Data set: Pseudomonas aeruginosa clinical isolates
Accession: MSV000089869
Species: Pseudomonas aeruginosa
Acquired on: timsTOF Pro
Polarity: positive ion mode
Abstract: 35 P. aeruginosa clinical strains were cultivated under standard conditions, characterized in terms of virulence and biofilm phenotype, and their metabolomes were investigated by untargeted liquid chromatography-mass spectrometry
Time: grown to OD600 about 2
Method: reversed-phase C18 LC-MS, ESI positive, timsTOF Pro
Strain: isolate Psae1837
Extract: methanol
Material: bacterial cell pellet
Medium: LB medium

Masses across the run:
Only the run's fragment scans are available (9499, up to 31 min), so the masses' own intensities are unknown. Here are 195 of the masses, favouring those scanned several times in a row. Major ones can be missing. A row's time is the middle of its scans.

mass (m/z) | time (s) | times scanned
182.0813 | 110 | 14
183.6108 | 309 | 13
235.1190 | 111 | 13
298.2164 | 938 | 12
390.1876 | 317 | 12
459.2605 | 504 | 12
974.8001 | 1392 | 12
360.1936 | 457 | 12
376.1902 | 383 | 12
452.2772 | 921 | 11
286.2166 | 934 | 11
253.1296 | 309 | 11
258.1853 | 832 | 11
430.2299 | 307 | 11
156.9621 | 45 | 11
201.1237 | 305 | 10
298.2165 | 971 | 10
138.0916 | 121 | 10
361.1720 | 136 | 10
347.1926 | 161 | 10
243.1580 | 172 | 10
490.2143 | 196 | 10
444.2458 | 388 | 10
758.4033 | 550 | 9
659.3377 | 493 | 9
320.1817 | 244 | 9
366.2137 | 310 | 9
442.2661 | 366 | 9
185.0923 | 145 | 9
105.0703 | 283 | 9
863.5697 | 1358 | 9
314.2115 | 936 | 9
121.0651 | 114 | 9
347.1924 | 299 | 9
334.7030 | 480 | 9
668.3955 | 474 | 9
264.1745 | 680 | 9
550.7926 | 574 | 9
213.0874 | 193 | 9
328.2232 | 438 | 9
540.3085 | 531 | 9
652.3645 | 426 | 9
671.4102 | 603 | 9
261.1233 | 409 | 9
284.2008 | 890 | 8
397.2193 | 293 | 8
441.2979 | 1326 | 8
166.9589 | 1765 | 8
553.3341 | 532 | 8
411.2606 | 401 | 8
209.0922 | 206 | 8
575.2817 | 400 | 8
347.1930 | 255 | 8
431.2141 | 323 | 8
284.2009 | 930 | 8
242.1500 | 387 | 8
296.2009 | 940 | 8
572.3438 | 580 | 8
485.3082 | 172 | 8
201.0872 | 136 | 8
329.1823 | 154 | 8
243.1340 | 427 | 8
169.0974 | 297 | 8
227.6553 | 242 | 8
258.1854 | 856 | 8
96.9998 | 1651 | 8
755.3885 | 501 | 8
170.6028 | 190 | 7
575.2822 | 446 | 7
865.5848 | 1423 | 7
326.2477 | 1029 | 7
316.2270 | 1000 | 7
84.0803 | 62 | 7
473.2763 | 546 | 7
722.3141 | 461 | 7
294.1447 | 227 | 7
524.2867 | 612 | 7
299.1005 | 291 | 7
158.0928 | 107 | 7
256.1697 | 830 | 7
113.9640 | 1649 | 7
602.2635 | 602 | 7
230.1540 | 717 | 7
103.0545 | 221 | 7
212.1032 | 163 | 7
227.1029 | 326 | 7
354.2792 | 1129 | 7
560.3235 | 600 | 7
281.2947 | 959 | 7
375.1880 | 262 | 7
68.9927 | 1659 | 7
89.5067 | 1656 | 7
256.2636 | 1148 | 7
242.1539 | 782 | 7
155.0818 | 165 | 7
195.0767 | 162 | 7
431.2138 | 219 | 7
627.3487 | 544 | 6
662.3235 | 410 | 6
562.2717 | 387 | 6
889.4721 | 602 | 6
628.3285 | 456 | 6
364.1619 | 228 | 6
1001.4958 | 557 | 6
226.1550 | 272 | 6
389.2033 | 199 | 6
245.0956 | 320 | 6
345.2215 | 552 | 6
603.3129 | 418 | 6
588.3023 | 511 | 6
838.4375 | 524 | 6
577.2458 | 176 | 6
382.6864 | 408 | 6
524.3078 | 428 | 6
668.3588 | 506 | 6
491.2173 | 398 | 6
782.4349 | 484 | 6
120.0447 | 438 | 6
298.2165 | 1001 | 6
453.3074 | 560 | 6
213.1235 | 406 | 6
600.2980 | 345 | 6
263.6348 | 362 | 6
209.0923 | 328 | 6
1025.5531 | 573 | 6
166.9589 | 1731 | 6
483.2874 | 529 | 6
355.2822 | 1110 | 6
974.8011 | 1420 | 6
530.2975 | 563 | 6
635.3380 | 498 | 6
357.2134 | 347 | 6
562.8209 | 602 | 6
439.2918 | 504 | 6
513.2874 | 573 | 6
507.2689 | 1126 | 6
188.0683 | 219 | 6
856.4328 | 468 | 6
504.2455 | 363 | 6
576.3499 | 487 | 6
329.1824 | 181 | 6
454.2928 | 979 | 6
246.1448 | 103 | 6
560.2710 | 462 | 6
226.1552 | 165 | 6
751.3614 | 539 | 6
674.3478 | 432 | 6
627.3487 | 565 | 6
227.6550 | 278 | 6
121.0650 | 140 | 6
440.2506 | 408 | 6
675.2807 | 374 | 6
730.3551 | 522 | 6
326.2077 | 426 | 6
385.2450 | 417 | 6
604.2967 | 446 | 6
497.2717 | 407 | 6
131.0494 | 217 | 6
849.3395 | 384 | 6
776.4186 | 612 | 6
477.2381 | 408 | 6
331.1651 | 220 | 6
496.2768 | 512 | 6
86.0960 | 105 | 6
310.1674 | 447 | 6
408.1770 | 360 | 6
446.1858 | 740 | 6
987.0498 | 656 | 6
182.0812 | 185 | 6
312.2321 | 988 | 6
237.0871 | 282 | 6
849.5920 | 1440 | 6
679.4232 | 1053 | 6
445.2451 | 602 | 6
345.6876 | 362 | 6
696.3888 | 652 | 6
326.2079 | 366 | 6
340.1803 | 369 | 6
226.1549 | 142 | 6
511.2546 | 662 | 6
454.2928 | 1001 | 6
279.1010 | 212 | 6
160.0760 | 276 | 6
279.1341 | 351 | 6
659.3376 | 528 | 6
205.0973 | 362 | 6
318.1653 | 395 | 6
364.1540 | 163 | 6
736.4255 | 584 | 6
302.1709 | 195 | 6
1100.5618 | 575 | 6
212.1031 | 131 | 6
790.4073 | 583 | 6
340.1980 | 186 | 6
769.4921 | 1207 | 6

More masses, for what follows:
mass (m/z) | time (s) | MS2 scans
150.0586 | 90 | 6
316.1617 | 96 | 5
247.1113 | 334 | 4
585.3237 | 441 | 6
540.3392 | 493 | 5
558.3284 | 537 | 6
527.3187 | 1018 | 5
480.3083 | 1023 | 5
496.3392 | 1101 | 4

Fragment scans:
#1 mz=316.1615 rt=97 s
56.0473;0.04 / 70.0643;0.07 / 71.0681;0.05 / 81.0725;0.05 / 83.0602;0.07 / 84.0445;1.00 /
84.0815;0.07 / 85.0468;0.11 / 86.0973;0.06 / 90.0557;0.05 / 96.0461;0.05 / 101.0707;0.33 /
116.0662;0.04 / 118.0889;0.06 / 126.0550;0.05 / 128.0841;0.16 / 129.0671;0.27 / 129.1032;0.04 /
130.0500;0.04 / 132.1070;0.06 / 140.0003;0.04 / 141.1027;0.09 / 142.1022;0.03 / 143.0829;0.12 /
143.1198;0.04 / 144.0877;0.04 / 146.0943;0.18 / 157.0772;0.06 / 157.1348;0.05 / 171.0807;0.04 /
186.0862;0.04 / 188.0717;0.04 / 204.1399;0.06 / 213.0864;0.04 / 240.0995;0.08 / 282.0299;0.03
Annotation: [M+H]+ of C12H21N5O5; probably N2-Acetyl-glutaminyl-glutamamide, CC(=O)NC(CCC(N)=O)C(=O)NC(CCC(N)=O)C(N)=O or a near isomer. Estimated probability 0.73.
Assigned peaks: 157.0772: C10H9N2+ | 141.1027: C7H13N2O+ | 126.0550: C6H8NO2+ | 101.0707: C4H9N2O+ | 90.0557: C3H8NO2+ | 86.0973: C5H12N+ | 84.0815: C5H10N+ | 84.0445: C4H6NO+ | 83.0602: C4H7N2+ | 70.0643: C4H8N+

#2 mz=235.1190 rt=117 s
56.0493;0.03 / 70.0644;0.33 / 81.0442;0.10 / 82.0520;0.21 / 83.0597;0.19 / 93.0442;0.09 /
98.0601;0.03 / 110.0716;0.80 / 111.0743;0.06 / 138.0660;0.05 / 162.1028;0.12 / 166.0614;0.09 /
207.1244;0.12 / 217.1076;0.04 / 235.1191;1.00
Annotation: Neutral formula C11H14N4O2 ([M+H]+); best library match Cyclo(his-pro), SMILES O=C1NC(Cc2cnc[nH]2)C(=O)N2CCCC12. Belongs to Organic acids and derivatives / Carboxylic acids and derivatives.
Assigned peaks: 235.1191: C11H15N4O2+ (precursor) | 207.1244: C10H15N4O+ | 166.0614: C7H8N3O2+ | 162.1028: C9H12N3+ | 138.0660: C6H8N3O+ | 110.0716: C5H8N3+ | 98.0601: C5H8NO+ | 93.0442: C5H5N2+ | 83.0597: C4H7N2+ | 81.0442: C4H5N2+ | 70.0644: C4H8N+ | 56.0493: C3H6N+

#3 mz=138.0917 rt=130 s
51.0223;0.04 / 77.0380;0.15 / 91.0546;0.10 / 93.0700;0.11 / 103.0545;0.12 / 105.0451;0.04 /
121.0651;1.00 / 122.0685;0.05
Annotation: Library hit: Tyramine; C8H11NO; [M+H]+; NCCc1ccc(O)cc1. Could also be Phenylethanolamine (NCC(O)c1ccccc1). (Benzenoids / Benzene and substituted derivatives).
Assigned peaks: 121.0651: C8H9O+ | 103.0545: C8H7+ | 93.0700: C7H9+ | 91.0546: C7H7+ | 77.0380: C6H5+ | 51.0223: C4H3+

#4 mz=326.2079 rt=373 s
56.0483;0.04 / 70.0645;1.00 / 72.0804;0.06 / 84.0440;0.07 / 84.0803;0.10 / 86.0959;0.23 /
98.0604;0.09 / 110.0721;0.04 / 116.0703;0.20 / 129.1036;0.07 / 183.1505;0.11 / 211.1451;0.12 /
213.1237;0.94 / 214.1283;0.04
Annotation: [M+H]+ of C16H27N3O4; a weak lead is Ile-Pro-Pro, CCC(C)C(N)C(=O)N1CCCC1C(=O)N1CCCC1C(=O)O or something close to it. Estimated probability 0.55. Likely class: Polypeptides.
Assigned peaks: 213.1237: C10H17N2O3+ | 211.1451: C11H19N2O2+ | 183.1505: C10H19N2O+ | 116.0703: C5H10NO2+ | 98.0604: C5H8NO+ | 86.0959: C5H12N+ | 84.0803: C5H10N+ | 84.0440: C4H6NO+ | 72.0804: C4H10N+ | 70.0645: C4H8N+

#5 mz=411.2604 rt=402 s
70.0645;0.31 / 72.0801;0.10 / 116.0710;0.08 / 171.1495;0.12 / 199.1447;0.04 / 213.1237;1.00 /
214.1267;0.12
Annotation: [M+H]+ of C20H34N4O5; probably CC(C)C(N)C(=O)NC(C(=O)N1CCCC1C(=O)N1CCCC1C(=O)O)C(C)C or a near isomer. Estimated probability 0.76. Likely class: Polypeptides.
Assigned peaks: 213.1237: C10H17N2O3+ | 199.1447: C10H19N2O2+ | 171.1495: C9H19N2O+ | 116.0710: C5H10NO2+ | 72.0801: C4H10N+ | 70.0645: C4H8N+

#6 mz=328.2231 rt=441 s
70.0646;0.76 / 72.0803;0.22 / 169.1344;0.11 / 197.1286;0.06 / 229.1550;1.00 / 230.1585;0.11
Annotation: [M+H]+ of C16H29N3O4; a weak lead is Diprotin B, CC(C)CC(NC(=O)C1CCCN1C(=O)C(N)C(C)C)C(=O)O or something close to it. Estimated probability 0.52. Likely class: Carboxylic acids and derivatives.
Candidates for C16H29N3O4 [M+H]+, with the chance of each: Diprotin B, CC(C)CC(NC(=O)C1CCCN1C(=O)C(N)C(C)C)C(=O)O (30%) | CCC(C)C(NC(=O)C1CCCN1C(=O)C(N)C(C)C)C(=O)O (11%) | something else (59%)
Assigned peaks: 229.1550: C11H21N2O3+ | 197.1286: C10H17N2O2+ | 169.1344: C9H17N2O+ | 72.0803: C4H10N+ | 70.0646: C4H8N+

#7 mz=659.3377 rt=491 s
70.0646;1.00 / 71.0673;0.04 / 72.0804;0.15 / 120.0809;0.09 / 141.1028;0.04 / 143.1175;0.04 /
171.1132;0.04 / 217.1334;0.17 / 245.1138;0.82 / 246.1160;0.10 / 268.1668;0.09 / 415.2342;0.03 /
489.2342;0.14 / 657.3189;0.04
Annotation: [M+H]+ of C32H46N6O9; probably CC(NC(=O)C(N)C(C)C)C(=O)N1CCCC1C(=O)NC(Cc1ccccc1)C(=O)N1CCCC1C(=O)NC(CCC(=O)O)C(=O)O or a near isomer. Estimated probability 0.73. Likely class: Carboxylic acids and derivatives.
Assigned peaks: 489.2342: C24H33N4O7+ | 268.1668: C13H22N3O3+ | 217.1334: C13H17N2O+ | 171.1132: C8H15N2O2+ | 120.0809: C8H10N+ | 72.0804: C4H10N+ | 70.0646: C4H8N+

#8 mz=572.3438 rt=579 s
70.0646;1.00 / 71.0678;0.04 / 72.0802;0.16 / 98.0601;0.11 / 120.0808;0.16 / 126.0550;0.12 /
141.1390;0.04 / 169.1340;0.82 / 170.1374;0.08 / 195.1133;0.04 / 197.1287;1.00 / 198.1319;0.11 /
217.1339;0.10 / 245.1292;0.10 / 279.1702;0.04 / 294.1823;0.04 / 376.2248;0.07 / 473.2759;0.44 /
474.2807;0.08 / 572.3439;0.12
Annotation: [M+H]+ of C30H45N5O6; a weak lead is CC(C)CC(NC(=O)C(Cc1ccccc1)NC(=O)C1CCCN1C(=O)C1CCCN1C(=O)C(N)C(C)C)C(=O)O or something close to it. Estimated probability 0.61. Likely class: Polypeptides.
Assigned peaks: 572.3439: C30H46N5O6+ (precursor) | 473.2759: C25H37N4O5+ | 376.2248: C20H30N3O4+ | 294.1823: C15H24N3O3+ | 279.1702: C15H23N2O3+ | 245.1292: C14H17N2O2+ | 217.1339: C13H17N2O+ | 197.1287: C10H17N2O2+ | 169.1340: C9H17N2O+ | 126.0550: C6H8NO2+ | 120.0808: C8H10N+ | 98.0601: C5H8NO+ | 72.0802: C4H10N+ | 70.0646: C4H8N+

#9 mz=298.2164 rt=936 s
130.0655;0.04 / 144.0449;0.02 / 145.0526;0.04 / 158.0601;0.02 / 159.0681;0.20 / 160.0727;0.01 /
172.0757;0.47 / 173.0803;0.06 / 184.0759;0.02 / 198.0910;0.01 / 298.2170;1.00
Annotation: Level 3: C20H27NO | [M+H]+ | CCCCCCCCC=CCc1cc(=O)c2ccccc2[nH]1 or isomer The spectrum does not place double bonds or branches.
Assigned peaks: 298.2170: C20H28NO+ (precursor) | 198.0910: C13H12NO+ | 184.0759: C12H10NO+ | 172.0757: C11H10NO+ | 159.0681: C10H9NO+• | 158.0601: C10H8NO+ | 130.0655: C9H8N+

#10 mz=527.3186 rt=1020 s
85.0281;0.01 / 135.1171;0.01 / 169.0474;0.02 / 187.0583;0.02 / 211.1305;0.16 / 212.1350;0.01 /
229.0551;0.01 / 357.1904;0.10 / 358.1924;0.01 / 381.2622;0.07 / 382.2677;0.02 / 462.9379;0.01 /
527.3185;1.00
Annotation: [M+Na]+ of C26H48O9; probably Rha-C10-C10, CCCCCCCC(CC(=O)O)OC(=O)CC(CCCCCCC)OC1OC(C)C(O)C(O)C1O or a near isomer. Estimated probability 0.81. Likely class: Fatty Acyls.
Assigned peaks: 527.3185: C26H48NaO9+ (precursor) | 381.2622: C20H38NaO5+ | 211.1305: C10H20NaO3+ | 187.0583: C6H12NaO5+ | 169.0474: C6H10NaO4+ | 135.1171: C10H15+ | 85.0281: C4H5O2+

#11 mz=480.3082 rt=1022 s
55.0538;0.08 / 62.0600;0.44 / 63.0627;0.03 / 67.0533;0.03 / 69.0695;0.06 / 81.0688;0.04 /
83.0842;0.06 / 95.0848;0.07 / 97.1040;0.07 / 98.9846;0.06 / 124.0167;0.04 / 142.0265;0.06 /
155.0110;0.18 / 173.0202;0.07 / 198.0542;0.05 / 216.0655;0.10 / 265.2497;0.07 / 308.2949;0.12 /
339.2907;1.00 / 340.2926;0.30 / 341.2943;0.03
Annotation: [M+H]+ of LPE 18:1, C23H46NO7P (rule-based lipid annotation).
Assigned peaks: 339.2907: C21H39O3+ | 308.2949: C20H38NO+ | 155.0110: C3H8O5P+ | 142.0265: C2H9NO4P+ | 98.9846: H4O4P+ | 95.0848: C7H11+ | 69.0695: C5H9+ | 62.0600: C2H8NO+ | 55.0538: C4H7+

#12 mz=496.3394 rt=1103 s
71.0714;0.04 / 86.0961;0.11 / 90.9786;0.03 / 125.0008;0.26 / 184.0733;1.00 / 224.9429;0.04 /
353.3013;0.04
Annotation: [M+H]+ of LPC 16:0, C24H50NO7P (rule-based lipid annotation). Branching and the place of the chain on the backbone are not determined.
Assigned peaks: 184.0733: C5H15NO4P+ | 125.0008: C2H6O4P+ | 86.0961: C5H12N+

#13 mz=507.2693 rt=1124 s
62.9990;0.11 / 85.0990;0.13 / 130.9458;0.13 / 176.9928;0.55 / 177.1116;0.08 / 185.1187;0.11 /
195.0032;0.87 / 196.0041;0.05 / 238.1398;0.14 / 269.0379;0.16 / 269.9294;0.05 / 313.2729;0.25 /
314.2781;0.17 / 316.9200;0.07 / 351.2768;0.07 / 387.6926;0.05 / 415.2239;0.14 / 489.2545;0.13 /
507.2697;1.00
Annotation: Probably LPG 16:0, C22H45O9P, as [M+Na]+. Estimated probability 0.88.
Assigned peaks: 507.2697: C22H45NaO9P+ (precursor) | 313.2729: C19H37O3+ | 195.0032: C3H9NaO6P+ | 177.1116: C8H17O4+ | 176.9928: C3H7NaO5P+

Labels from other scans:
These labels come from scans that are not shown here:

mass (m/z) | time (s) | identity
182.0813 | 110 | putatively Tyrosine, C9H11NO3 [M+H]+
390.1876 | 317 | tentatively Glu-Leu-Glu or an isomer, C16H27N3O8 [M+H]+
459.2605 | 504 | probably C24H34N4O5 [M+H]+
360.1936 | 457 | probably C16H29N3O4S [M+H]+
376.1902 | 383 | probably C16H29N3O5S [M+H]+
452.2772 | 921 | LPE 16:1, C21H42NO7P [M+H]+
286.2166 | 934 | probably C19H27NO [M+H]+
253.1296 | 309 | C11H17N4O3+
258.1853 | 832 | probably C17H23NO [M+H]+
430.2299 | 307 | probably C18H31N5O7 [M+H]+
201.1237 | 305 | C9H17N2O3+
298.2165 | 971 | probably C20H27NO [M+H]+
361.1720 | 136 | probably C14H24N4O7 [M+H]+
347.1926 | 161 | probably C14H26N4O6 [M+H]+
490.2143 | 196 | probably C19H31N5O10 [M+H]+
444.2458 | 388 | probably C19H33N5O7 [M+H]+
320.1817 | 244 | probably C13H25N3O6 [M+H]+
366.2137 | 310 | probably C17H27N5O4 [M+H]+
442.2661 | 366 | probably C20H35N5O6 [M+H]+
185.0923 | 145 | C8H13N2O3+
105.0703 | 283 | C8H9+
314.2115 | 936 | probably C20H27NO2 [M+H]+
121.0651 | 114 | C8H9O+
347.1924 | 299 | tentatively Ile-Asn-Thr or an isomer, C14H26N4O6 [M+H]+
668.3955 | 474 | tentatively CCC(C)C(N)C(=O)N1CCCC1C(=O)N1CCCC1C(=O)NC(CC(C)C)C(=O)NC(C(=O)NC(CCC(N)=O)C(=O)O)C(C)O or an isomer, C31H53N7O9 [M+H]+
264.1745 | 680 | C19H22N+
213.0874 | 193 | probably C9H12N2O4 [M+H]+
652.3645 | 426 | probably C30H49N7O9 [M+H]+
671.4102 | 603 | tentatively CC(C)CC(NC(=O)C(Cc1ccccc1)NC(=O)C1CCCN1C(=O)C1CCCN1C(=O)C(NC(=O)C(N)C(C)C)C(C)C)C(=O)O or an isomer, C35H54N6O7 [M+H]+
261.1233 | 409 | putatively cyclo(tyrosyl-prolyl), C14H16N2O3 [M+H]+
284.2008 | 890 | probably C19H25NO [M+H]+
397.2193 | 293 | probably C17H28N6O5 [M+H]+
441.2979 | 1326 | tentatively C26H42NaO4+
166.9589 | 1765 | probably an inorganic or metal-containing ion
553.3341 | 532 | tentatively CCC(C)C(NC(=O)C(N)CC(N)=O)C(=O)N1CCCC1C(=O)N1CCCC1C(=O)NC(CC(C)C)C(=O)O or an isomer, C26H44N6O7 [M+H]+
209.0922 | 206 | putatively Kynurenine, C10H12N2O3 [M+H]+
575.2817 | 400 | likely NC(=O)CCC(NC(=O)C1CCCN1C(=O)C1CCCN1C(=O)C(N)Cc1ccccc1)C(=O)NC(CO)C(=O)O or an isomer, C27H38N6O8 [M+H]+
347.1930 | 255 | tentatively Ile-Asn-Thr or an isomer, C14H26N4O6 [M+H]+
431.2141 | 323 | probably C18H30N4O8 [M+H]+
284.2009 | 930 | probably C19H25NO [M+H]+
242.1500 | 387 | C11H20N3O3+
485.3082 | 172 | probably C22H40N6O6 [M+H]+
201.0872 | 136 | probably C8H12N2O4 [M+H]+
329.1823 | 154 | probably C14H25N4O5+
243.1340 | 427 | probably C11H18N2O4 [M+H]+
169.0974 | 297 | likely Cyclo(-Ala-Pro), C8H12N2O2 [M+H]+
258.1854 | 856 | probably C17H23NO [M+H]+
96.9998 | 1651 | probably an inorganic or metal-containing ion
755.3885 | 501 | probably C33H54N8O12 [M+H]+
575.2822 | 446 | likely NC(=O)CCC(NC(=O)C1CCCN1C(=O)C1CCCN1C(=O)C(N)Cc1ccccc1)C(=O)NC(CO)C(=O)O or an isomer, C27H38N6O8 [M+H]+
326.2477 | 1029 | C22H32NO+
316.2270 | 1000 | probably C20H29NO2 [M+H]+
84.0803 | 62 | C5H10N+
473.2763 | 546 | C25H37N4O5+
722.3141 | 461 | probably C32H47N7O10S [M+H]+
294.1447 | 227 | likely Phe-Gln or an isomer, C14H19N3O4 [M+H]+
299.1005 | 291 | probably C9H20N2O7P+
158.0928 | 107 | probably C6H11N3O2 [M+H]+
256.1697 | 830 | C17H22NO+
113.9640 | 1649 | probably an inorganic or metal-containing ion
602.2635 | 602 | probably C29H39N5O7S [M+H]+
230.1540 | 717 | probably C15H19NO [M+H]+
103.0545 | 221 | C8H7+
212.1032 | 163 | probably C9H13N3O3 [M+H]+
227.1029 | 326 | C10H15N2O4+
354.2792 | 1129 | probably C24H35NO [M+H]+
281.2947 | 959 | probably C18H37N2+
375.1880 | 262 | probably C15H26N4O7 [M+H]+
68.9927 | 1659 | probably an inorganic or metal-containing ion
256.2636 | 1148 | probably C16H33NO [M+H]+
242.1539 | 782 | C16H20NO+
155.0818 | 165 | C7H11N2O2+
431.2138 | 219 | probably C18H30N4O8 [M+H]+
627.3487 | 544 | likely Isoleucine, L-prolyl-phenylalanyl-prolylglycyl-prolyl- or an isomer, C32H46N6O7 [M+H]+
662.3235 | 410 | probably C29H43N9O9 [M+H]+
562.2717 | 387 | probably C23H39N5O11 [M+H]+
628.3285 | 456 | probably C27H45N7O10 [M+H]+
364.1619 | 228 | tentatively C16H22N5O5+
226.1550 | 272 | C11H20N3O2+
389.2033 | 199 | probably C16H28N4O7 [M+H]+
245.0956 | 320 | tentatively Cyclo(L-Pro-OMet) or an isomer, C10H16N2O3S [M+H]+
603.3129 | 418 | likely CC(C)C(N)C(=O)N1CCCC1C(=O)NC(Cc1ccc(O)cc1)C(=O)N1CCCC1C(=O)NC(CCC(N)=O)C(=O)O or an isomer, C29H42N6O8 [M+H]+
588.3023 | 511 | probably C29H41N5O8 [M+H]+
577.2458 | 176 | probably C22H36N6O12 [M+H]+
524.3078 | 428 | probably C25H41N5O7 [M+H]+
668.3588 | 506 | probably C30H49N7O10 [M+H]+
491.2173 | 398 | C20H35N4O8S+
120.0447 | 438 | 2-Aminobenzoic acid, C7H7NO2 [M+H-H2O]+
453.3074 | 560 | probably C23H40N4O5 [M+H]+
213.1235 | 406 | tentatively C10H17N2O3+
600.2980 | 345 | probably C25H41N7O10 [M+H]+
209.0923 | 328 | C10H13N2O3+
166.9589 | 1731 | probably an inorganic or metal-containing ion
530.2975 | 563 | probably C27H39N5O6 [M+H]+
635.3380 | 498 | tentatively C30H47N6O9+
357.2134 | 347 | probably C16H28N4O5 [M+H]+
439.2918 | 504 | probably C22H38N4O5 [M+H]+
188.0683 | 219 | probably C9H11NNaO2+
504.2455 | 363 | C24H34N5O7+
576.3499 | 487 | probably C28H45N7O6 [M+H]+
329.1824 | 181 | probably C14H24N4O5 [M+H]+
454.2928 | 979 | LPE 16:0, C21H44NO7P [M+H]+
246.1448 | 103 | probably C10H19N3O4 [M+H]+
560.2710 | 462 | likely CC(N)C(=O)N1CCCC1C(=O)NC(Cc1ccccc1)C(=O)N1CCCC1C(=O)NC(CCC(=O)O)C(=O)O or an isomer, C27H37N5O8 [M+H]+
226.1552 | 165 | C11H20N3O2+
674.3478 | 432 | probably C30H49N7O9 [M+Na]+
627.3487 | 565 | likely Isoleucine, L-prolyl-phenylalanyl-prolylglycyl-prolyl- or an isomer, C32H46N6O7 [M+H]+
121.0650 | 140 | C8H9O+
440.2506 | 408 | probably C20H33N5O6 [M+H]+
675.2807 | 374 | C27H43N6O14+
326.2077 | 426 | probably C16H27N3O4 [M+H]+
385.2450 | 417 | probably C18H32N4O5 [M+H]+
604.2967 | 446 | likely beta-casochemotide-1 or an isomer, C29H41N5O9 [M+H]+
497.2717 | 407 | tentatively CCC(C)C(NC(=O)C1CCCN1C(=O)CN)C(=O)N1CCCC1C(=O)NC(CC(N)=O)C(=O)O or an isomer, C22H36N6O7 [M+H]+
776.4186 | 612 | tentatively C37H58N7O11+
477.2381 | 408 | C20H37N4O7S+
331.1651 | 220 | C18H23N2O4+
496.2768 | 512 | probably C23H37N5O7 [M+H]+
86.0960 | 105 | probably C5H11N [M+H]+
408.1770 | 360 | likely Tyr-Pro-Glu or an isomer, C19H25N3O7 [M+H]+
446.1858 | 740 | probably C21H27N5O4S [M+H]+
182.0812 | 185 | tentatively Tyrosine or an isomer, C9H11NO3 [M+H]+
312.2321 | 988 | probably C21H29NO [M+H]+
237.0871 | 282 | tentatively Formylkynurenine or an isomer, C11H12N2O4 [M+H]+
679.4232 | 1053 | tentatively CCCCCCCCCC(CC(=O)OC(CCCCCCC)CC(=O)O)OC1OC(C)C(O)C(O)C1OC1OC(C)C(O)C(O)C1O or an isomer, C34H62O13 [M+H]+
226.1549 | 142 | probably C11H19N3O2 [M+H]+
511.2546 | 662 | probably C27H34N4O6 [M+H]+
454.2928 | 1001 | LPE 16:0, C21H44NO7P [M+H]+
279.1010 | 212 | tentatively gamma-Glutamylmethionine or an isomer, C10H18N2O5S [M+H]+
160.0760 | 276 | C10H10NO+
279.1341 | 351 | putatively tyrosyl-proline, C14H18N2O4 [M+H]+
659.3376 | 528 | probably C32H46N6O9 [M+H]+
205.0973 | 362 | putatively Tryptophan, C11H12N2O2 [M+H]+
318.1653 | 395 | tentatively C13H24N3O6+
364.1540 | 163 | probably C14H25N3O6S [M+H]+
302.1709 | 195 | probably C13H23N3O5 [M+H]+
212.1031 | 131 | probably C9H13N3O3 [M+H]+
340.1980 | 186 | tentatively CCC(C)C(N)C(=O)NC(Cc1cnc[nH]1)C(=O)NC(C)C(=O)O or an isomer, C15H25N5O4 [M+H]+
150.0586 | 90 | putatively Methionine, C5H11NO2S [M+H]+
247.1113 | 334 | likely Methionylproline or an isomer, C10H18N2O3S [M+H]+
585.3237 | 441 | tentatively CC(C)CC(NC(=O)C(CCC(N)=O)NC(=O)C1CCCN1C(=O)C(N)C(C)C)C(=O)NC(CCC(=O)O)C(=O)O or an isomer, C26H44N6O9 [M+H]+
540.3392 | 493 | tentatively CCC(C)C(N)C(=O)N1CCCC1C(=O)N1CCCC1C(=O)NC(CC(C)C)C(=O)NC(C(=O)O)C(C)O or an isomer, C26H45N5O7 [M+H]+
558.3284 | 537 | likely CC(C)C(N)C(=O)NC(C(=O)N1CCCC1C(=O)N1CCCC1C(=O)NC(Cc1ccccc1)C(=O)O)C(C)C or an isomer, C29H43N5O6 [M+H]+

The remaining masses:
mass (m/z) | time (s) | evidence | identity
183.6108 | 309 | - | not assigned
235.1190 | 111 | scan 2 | putatively Cyclo(his-pro), C11H14N4O2 [M+H]+
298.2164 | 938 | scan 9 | tentatively CCCCCCCCC=CCc1cc(=O)c2ccccc2[nH]1 or an isomer, C20H27NO [M+H]+
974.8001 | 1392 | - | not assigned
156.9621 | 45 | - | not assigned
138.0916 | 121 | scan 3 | putatively Tyramine or an isomer, C8H11NO [M+H]+
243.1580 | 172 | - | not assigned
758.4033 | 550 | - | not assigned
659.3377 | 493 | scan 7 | likely CC(NC(=O)C(N)C(C)C)C(=O)N1CCCC1C(=O)NC(Cc1ccccc1)C(=O)N1CCCC1C(=O)NC(CCC(=O)O)C(=O)O or an isomer, C32H46N6O9 [M+H]+
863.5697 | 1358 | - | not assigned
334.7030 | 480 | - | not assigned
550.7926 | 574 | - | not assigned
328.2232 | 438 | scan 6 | tentatively Diprotin B or an isomer, C16H29N3O4 [M+H]+
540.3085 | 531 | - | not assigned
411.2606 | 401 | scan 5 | likely CC(C)C(N)C(=O)NC(C(=O)N1CCCC1C(=O)N1CCCC1C(=O)O)C(C)C or an isomer, C20H34N4O5 [M+H]+
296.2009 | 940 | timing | probably [M+H-H2O]+ of the molecule that gives 314.2115 (C20H27NO2)
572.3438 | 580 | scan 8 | tentatively CC(C)CC(NC(=O)C(Cc1ccccc1)NC(=O)C1CCCN1C(=O)C1CCCN1C(=O)C(N)C(C)C)C(=O)O or an isomer, C30H45N5O6 [M+H]+
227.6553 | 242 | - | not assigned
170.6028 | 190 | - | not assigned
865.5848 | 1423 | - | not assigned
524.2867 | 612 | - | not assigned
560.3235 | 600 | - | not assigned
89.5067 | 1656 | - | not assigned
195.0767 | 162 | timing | probably [M+H-NH3]+ of the molecule that gives 212.1032 (C9H13N3O3)
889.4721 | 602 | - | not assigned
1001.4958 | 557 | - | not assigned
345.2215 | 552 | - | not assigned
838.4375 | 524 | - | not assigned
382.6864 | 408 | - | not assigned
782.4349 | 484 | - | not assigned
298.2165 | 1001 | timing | probably [M+H-H2O]+ of the molecule that gives 316.2270 (C20H29NO2)
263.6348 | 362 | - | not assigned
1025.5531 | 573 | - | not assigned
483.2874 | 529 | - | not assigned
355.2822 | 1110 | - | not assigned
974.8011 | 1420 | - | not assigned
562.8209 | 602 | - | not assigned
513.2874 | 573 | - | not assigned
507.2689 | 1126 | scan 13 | likely LPG 16:0, C22H45O9P [M+Na]+
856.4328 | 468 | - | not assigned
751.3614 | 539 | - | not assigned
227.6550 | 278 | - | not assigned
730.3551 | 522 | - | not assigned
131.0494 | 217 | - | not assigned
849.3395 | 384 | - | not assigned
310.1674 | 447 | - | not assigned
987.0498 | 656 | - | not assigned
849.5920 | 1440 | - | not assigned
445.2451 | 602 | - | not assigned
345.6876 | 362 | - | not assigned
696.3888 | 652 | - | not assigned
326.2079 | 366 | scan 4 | tentatively Ile-Pro-Pro or an isomer, C16H27N3O4 [M+H]+
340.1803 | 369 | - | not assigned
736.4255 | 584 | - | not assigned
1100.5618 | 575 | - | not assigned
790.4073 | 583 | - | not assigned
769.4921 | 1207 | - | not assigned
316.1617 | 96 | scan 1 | likely N2-Acetyl-glutaminyl-glutamamide or an isomer, C12H21N5O5 [M+H]+
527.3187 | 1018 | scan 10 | likely Rha-C10-C10 or an isomer, C26H48O9 [M+Na]+
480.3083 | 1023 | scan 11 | LPE 18:1, C23H46NO7P [M+H]+
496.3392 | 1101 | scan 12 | LPC 16:0, C24H50NO7P [M+H]+

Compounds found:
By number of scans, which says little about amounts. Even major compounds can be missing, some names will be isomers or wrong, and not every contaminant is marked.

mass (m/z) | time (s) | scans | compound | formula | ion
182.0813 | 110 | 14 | putatively Tyrosine | C9H11NO3 | [M+H]+
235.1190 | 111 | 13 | putatively Cyclo(his-pro) | C11H14N4O2 | [M+H]+
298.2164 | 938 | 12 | tentatively CCCCCCCCC=CCc1cc(=O)c2ccccc2[nH]1 or an isomer | C20H27NO | [M+H]+
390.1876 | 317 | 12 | tentatively Glu-Leu-Glu or an isomer | C16H27N3O8 | [M+H]+
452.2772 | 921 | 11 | LPE 16:1 | C21H42NO7P | [M+H]+
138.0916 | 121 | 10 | putatively Tyramine or an isomer | C8H11NO | [M+H]+
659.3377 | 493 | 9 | likely CC(NC(=O)C(N)C(C)C)C(=O)N1CCCC1C(=O)NC(Cc1ccccc1)C(=O)N1CCCC1C(=O)NC(CCC(=O)O)C(=O)O or an isomer | C32H46N6O9 | [M+H]+
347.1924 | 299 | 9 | tentatively Ile-Asn-Thr or an isomer | C14H26N4O6 | [M+H]+
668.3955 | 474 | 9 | tentatively CCC(C)C(N)C(=O)N1CCCC1C(=O)N1CCCC1C(=O)NC(CC(C)C)C(=O)NC(C(=O)NC(CCC(N)=O)C(=O)O)C(C)O or an isomer | C31H53N7O9 | [M+H]+
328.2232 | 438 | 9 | tentatively Diprotin B or an isomer | C16H29N3O4 | [M+H]+
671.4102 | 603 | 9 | tentatively CC(C)CC(NC(=O)C(Cc1ccccc1)NC(=O)C1CCCN1C(=O)C1CCCN1C(=O)C(NC(=O)C(N)C(C)C)C(C)C)C(=O)O or an isomer | C35H54N6O7 | [M+H]+
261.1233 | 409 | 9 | putatively cyclo(tyrosyl-prolyl) | C14H16N2O3 | [M+H]+
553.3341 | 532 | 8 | tentatively CCC(C)C(NC(=O)C(N)CC(N)=O)C(=O)N1CCCC1C(=O)N1CCCC1C(=O)NC(CC(C)C)C(=O)O or an isomer | C26H44N6O7 | [M+H]+
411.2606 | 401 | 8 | likely CC(C)C(N)C(=O)NC(C(=O)N1CCCC1C(=O)N1CCCC1C(=O)O)C(C)C or an isomer | C20H34N4O5 | [M+H]+
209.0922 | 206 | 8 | putatively Kynurenine | C10H12N2O3 | [M+H]+
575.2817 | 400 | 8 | likely NC(=O)CCC(NC(=O)C1CCCN1C(=O)C1CCCN1C(=O)C(N)Cc1ccccc1)C(=O)NC(CO)C(=O)O or an isomer | C27H38N6O8 | [M+H]+
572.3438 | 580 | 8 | tentatively CC(C)CC(NC(=O)C(Cc1ccccc1)NC(=O)C1CCCN1C(=O)C1CCCN1C(=O)C(N)C(C)C)C(=O)O or an isomer | C30H45N5O6 | [M+H]+
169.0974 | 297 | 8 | likely Cyclo(-Ala-Pro) | C8H12N2O2 | [M+H]+
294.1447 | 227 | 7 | likely Phe-Gln or an isomer | C14H19N3O4 | [M+H]+
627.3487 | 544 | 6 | likely Isoleucine, L-prolyl-phenylalanyl-prolylglycyl-prolyl- or an isomer | C32H46N6O7 | [M+H]+
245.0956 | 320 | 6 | tentatively Cyclo(L-Pro-OMet) or an isomer | C10H16N2O3S | [M+H]+
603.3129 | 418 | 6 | likely CC(C)C(N)C(=O)N1CCCC1C(=O)NC(Cc1ccc(O)cc1)C(=O)N1CCCC1C(=O)NC(CCC(N)=O)C(=O)O or an isomer | C29H42N6O8 | [M+H]+
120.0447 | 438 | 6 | 2-Aminobenzoic acid | C7H7NO2 | [M+H-H2O]+
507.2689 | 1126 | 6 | likely LPG 16:0 | C22H45O9P | [M+Na]+
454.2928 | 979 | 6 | LPE 16:0 | C21H44NO7P | [M+H]+
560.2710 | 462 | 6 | likely CC(N)C(=O)N1CCCC1C(=O)NC(Cc1ccccc1)C(=O)N1CCCC1C(=O)NC(CCC(=O)O)C(=O)O or an isomer | C27H37N5O8 | [M+H]+
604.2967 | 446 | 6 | likely beta-casochemotide-1 or an isomer | C29H41N5O9 | [M+H]+
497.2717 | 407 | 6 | tentatively CCC(C)C(NC(=O)C1CCCN1C(=O)CN)C(=O)N1CCCC1C(=O)NC(CC(N)=O)C(=O)O or an isomer | C22H36N6O7 | [M+H]+
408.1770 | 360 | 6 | likely Tyr-Pro-Glu or an isomer | C19H25N3O7 | [M+H]+
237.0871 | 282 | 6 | tentatively Formylkynurenine or an isomer | C11H12N2O4 | [M+H]+
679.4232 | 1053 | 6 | tentatively CCCCCCCCCC(CC(=O)OC(CCCCCCC)CC(=O)O)OC1OC(C)C(O)C(O)C1OC1OC(C)C(O)C(O)C1O or an isomer | C34H62O13 | [M+H]+
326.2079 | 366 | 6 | tentatively Ile-Pro-Pro or an isomer | C16H27N3O4 | [M+H]+
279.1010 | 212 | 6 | tentatively gamma-Glutamylmethionine or an isomer | C10H18N2O5S | [M+H]+
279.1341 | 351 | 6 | putatively tyrosyl-proline | C14H18N2O4 | [M+H]+
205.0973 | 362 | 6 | putatively Tryptophan | C11H12N2O2 | [M+H]+
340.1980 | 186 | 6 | tentatively CCC(C)C(N)C(=O)NC(Cc1cnc[nH]1)C(=O)NC(C)C(=O)O or an isomer | C15H25N5O4 | [M+H]+
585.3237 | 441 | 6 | tentatively CC(C)CC(NC(=O)C(CCC(N)=O)NC(=O)C1CCCN1C(=O)C(N)C(C)C)C(=O)NC(CCC(=O)O)C(=O)O or an isomer | C26H44N6O9 | [M+H]+
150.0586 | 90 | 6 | putatively Methionine | C5H11NO2S | [M+H]+
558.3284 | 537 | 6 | likely CC(C)C(N)C(=O)NC(C(=O)N1CCCC1C(=O)N1CCCC1C(=O)NC(Cc1ccccc1)C(=O)O)C(C)C or an isomer | C29H43N5O6 | [M+H]+
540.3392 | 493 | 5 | tentatively CCC(C)C(N)C(=O)N1CCCC1C(=O)N1CCCC1C(=O)NC(CC(C)C)C(=O)NC(C(=O)O)C(C)O or an isomer | C26H45N5O7 | [M+H]+
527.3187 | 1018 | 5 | likely Rha-C10-C10 or an isomer | C26H48O9 | [M+Na]+
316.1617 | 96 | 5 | likely N2-Acetyl-glutaminyl-glutamamide or an isomer | C12H21N5O5 | [M+H]+
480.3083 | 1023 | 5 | LPE 18:1 | C23H46NO7P | [M+H]+
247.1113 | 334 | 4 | likely Methionylproline or an isomer | C10H18N2O3S | [M+H]+
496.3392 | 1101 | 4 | LPC 16:0 | C24H50NO7P | [M+H]+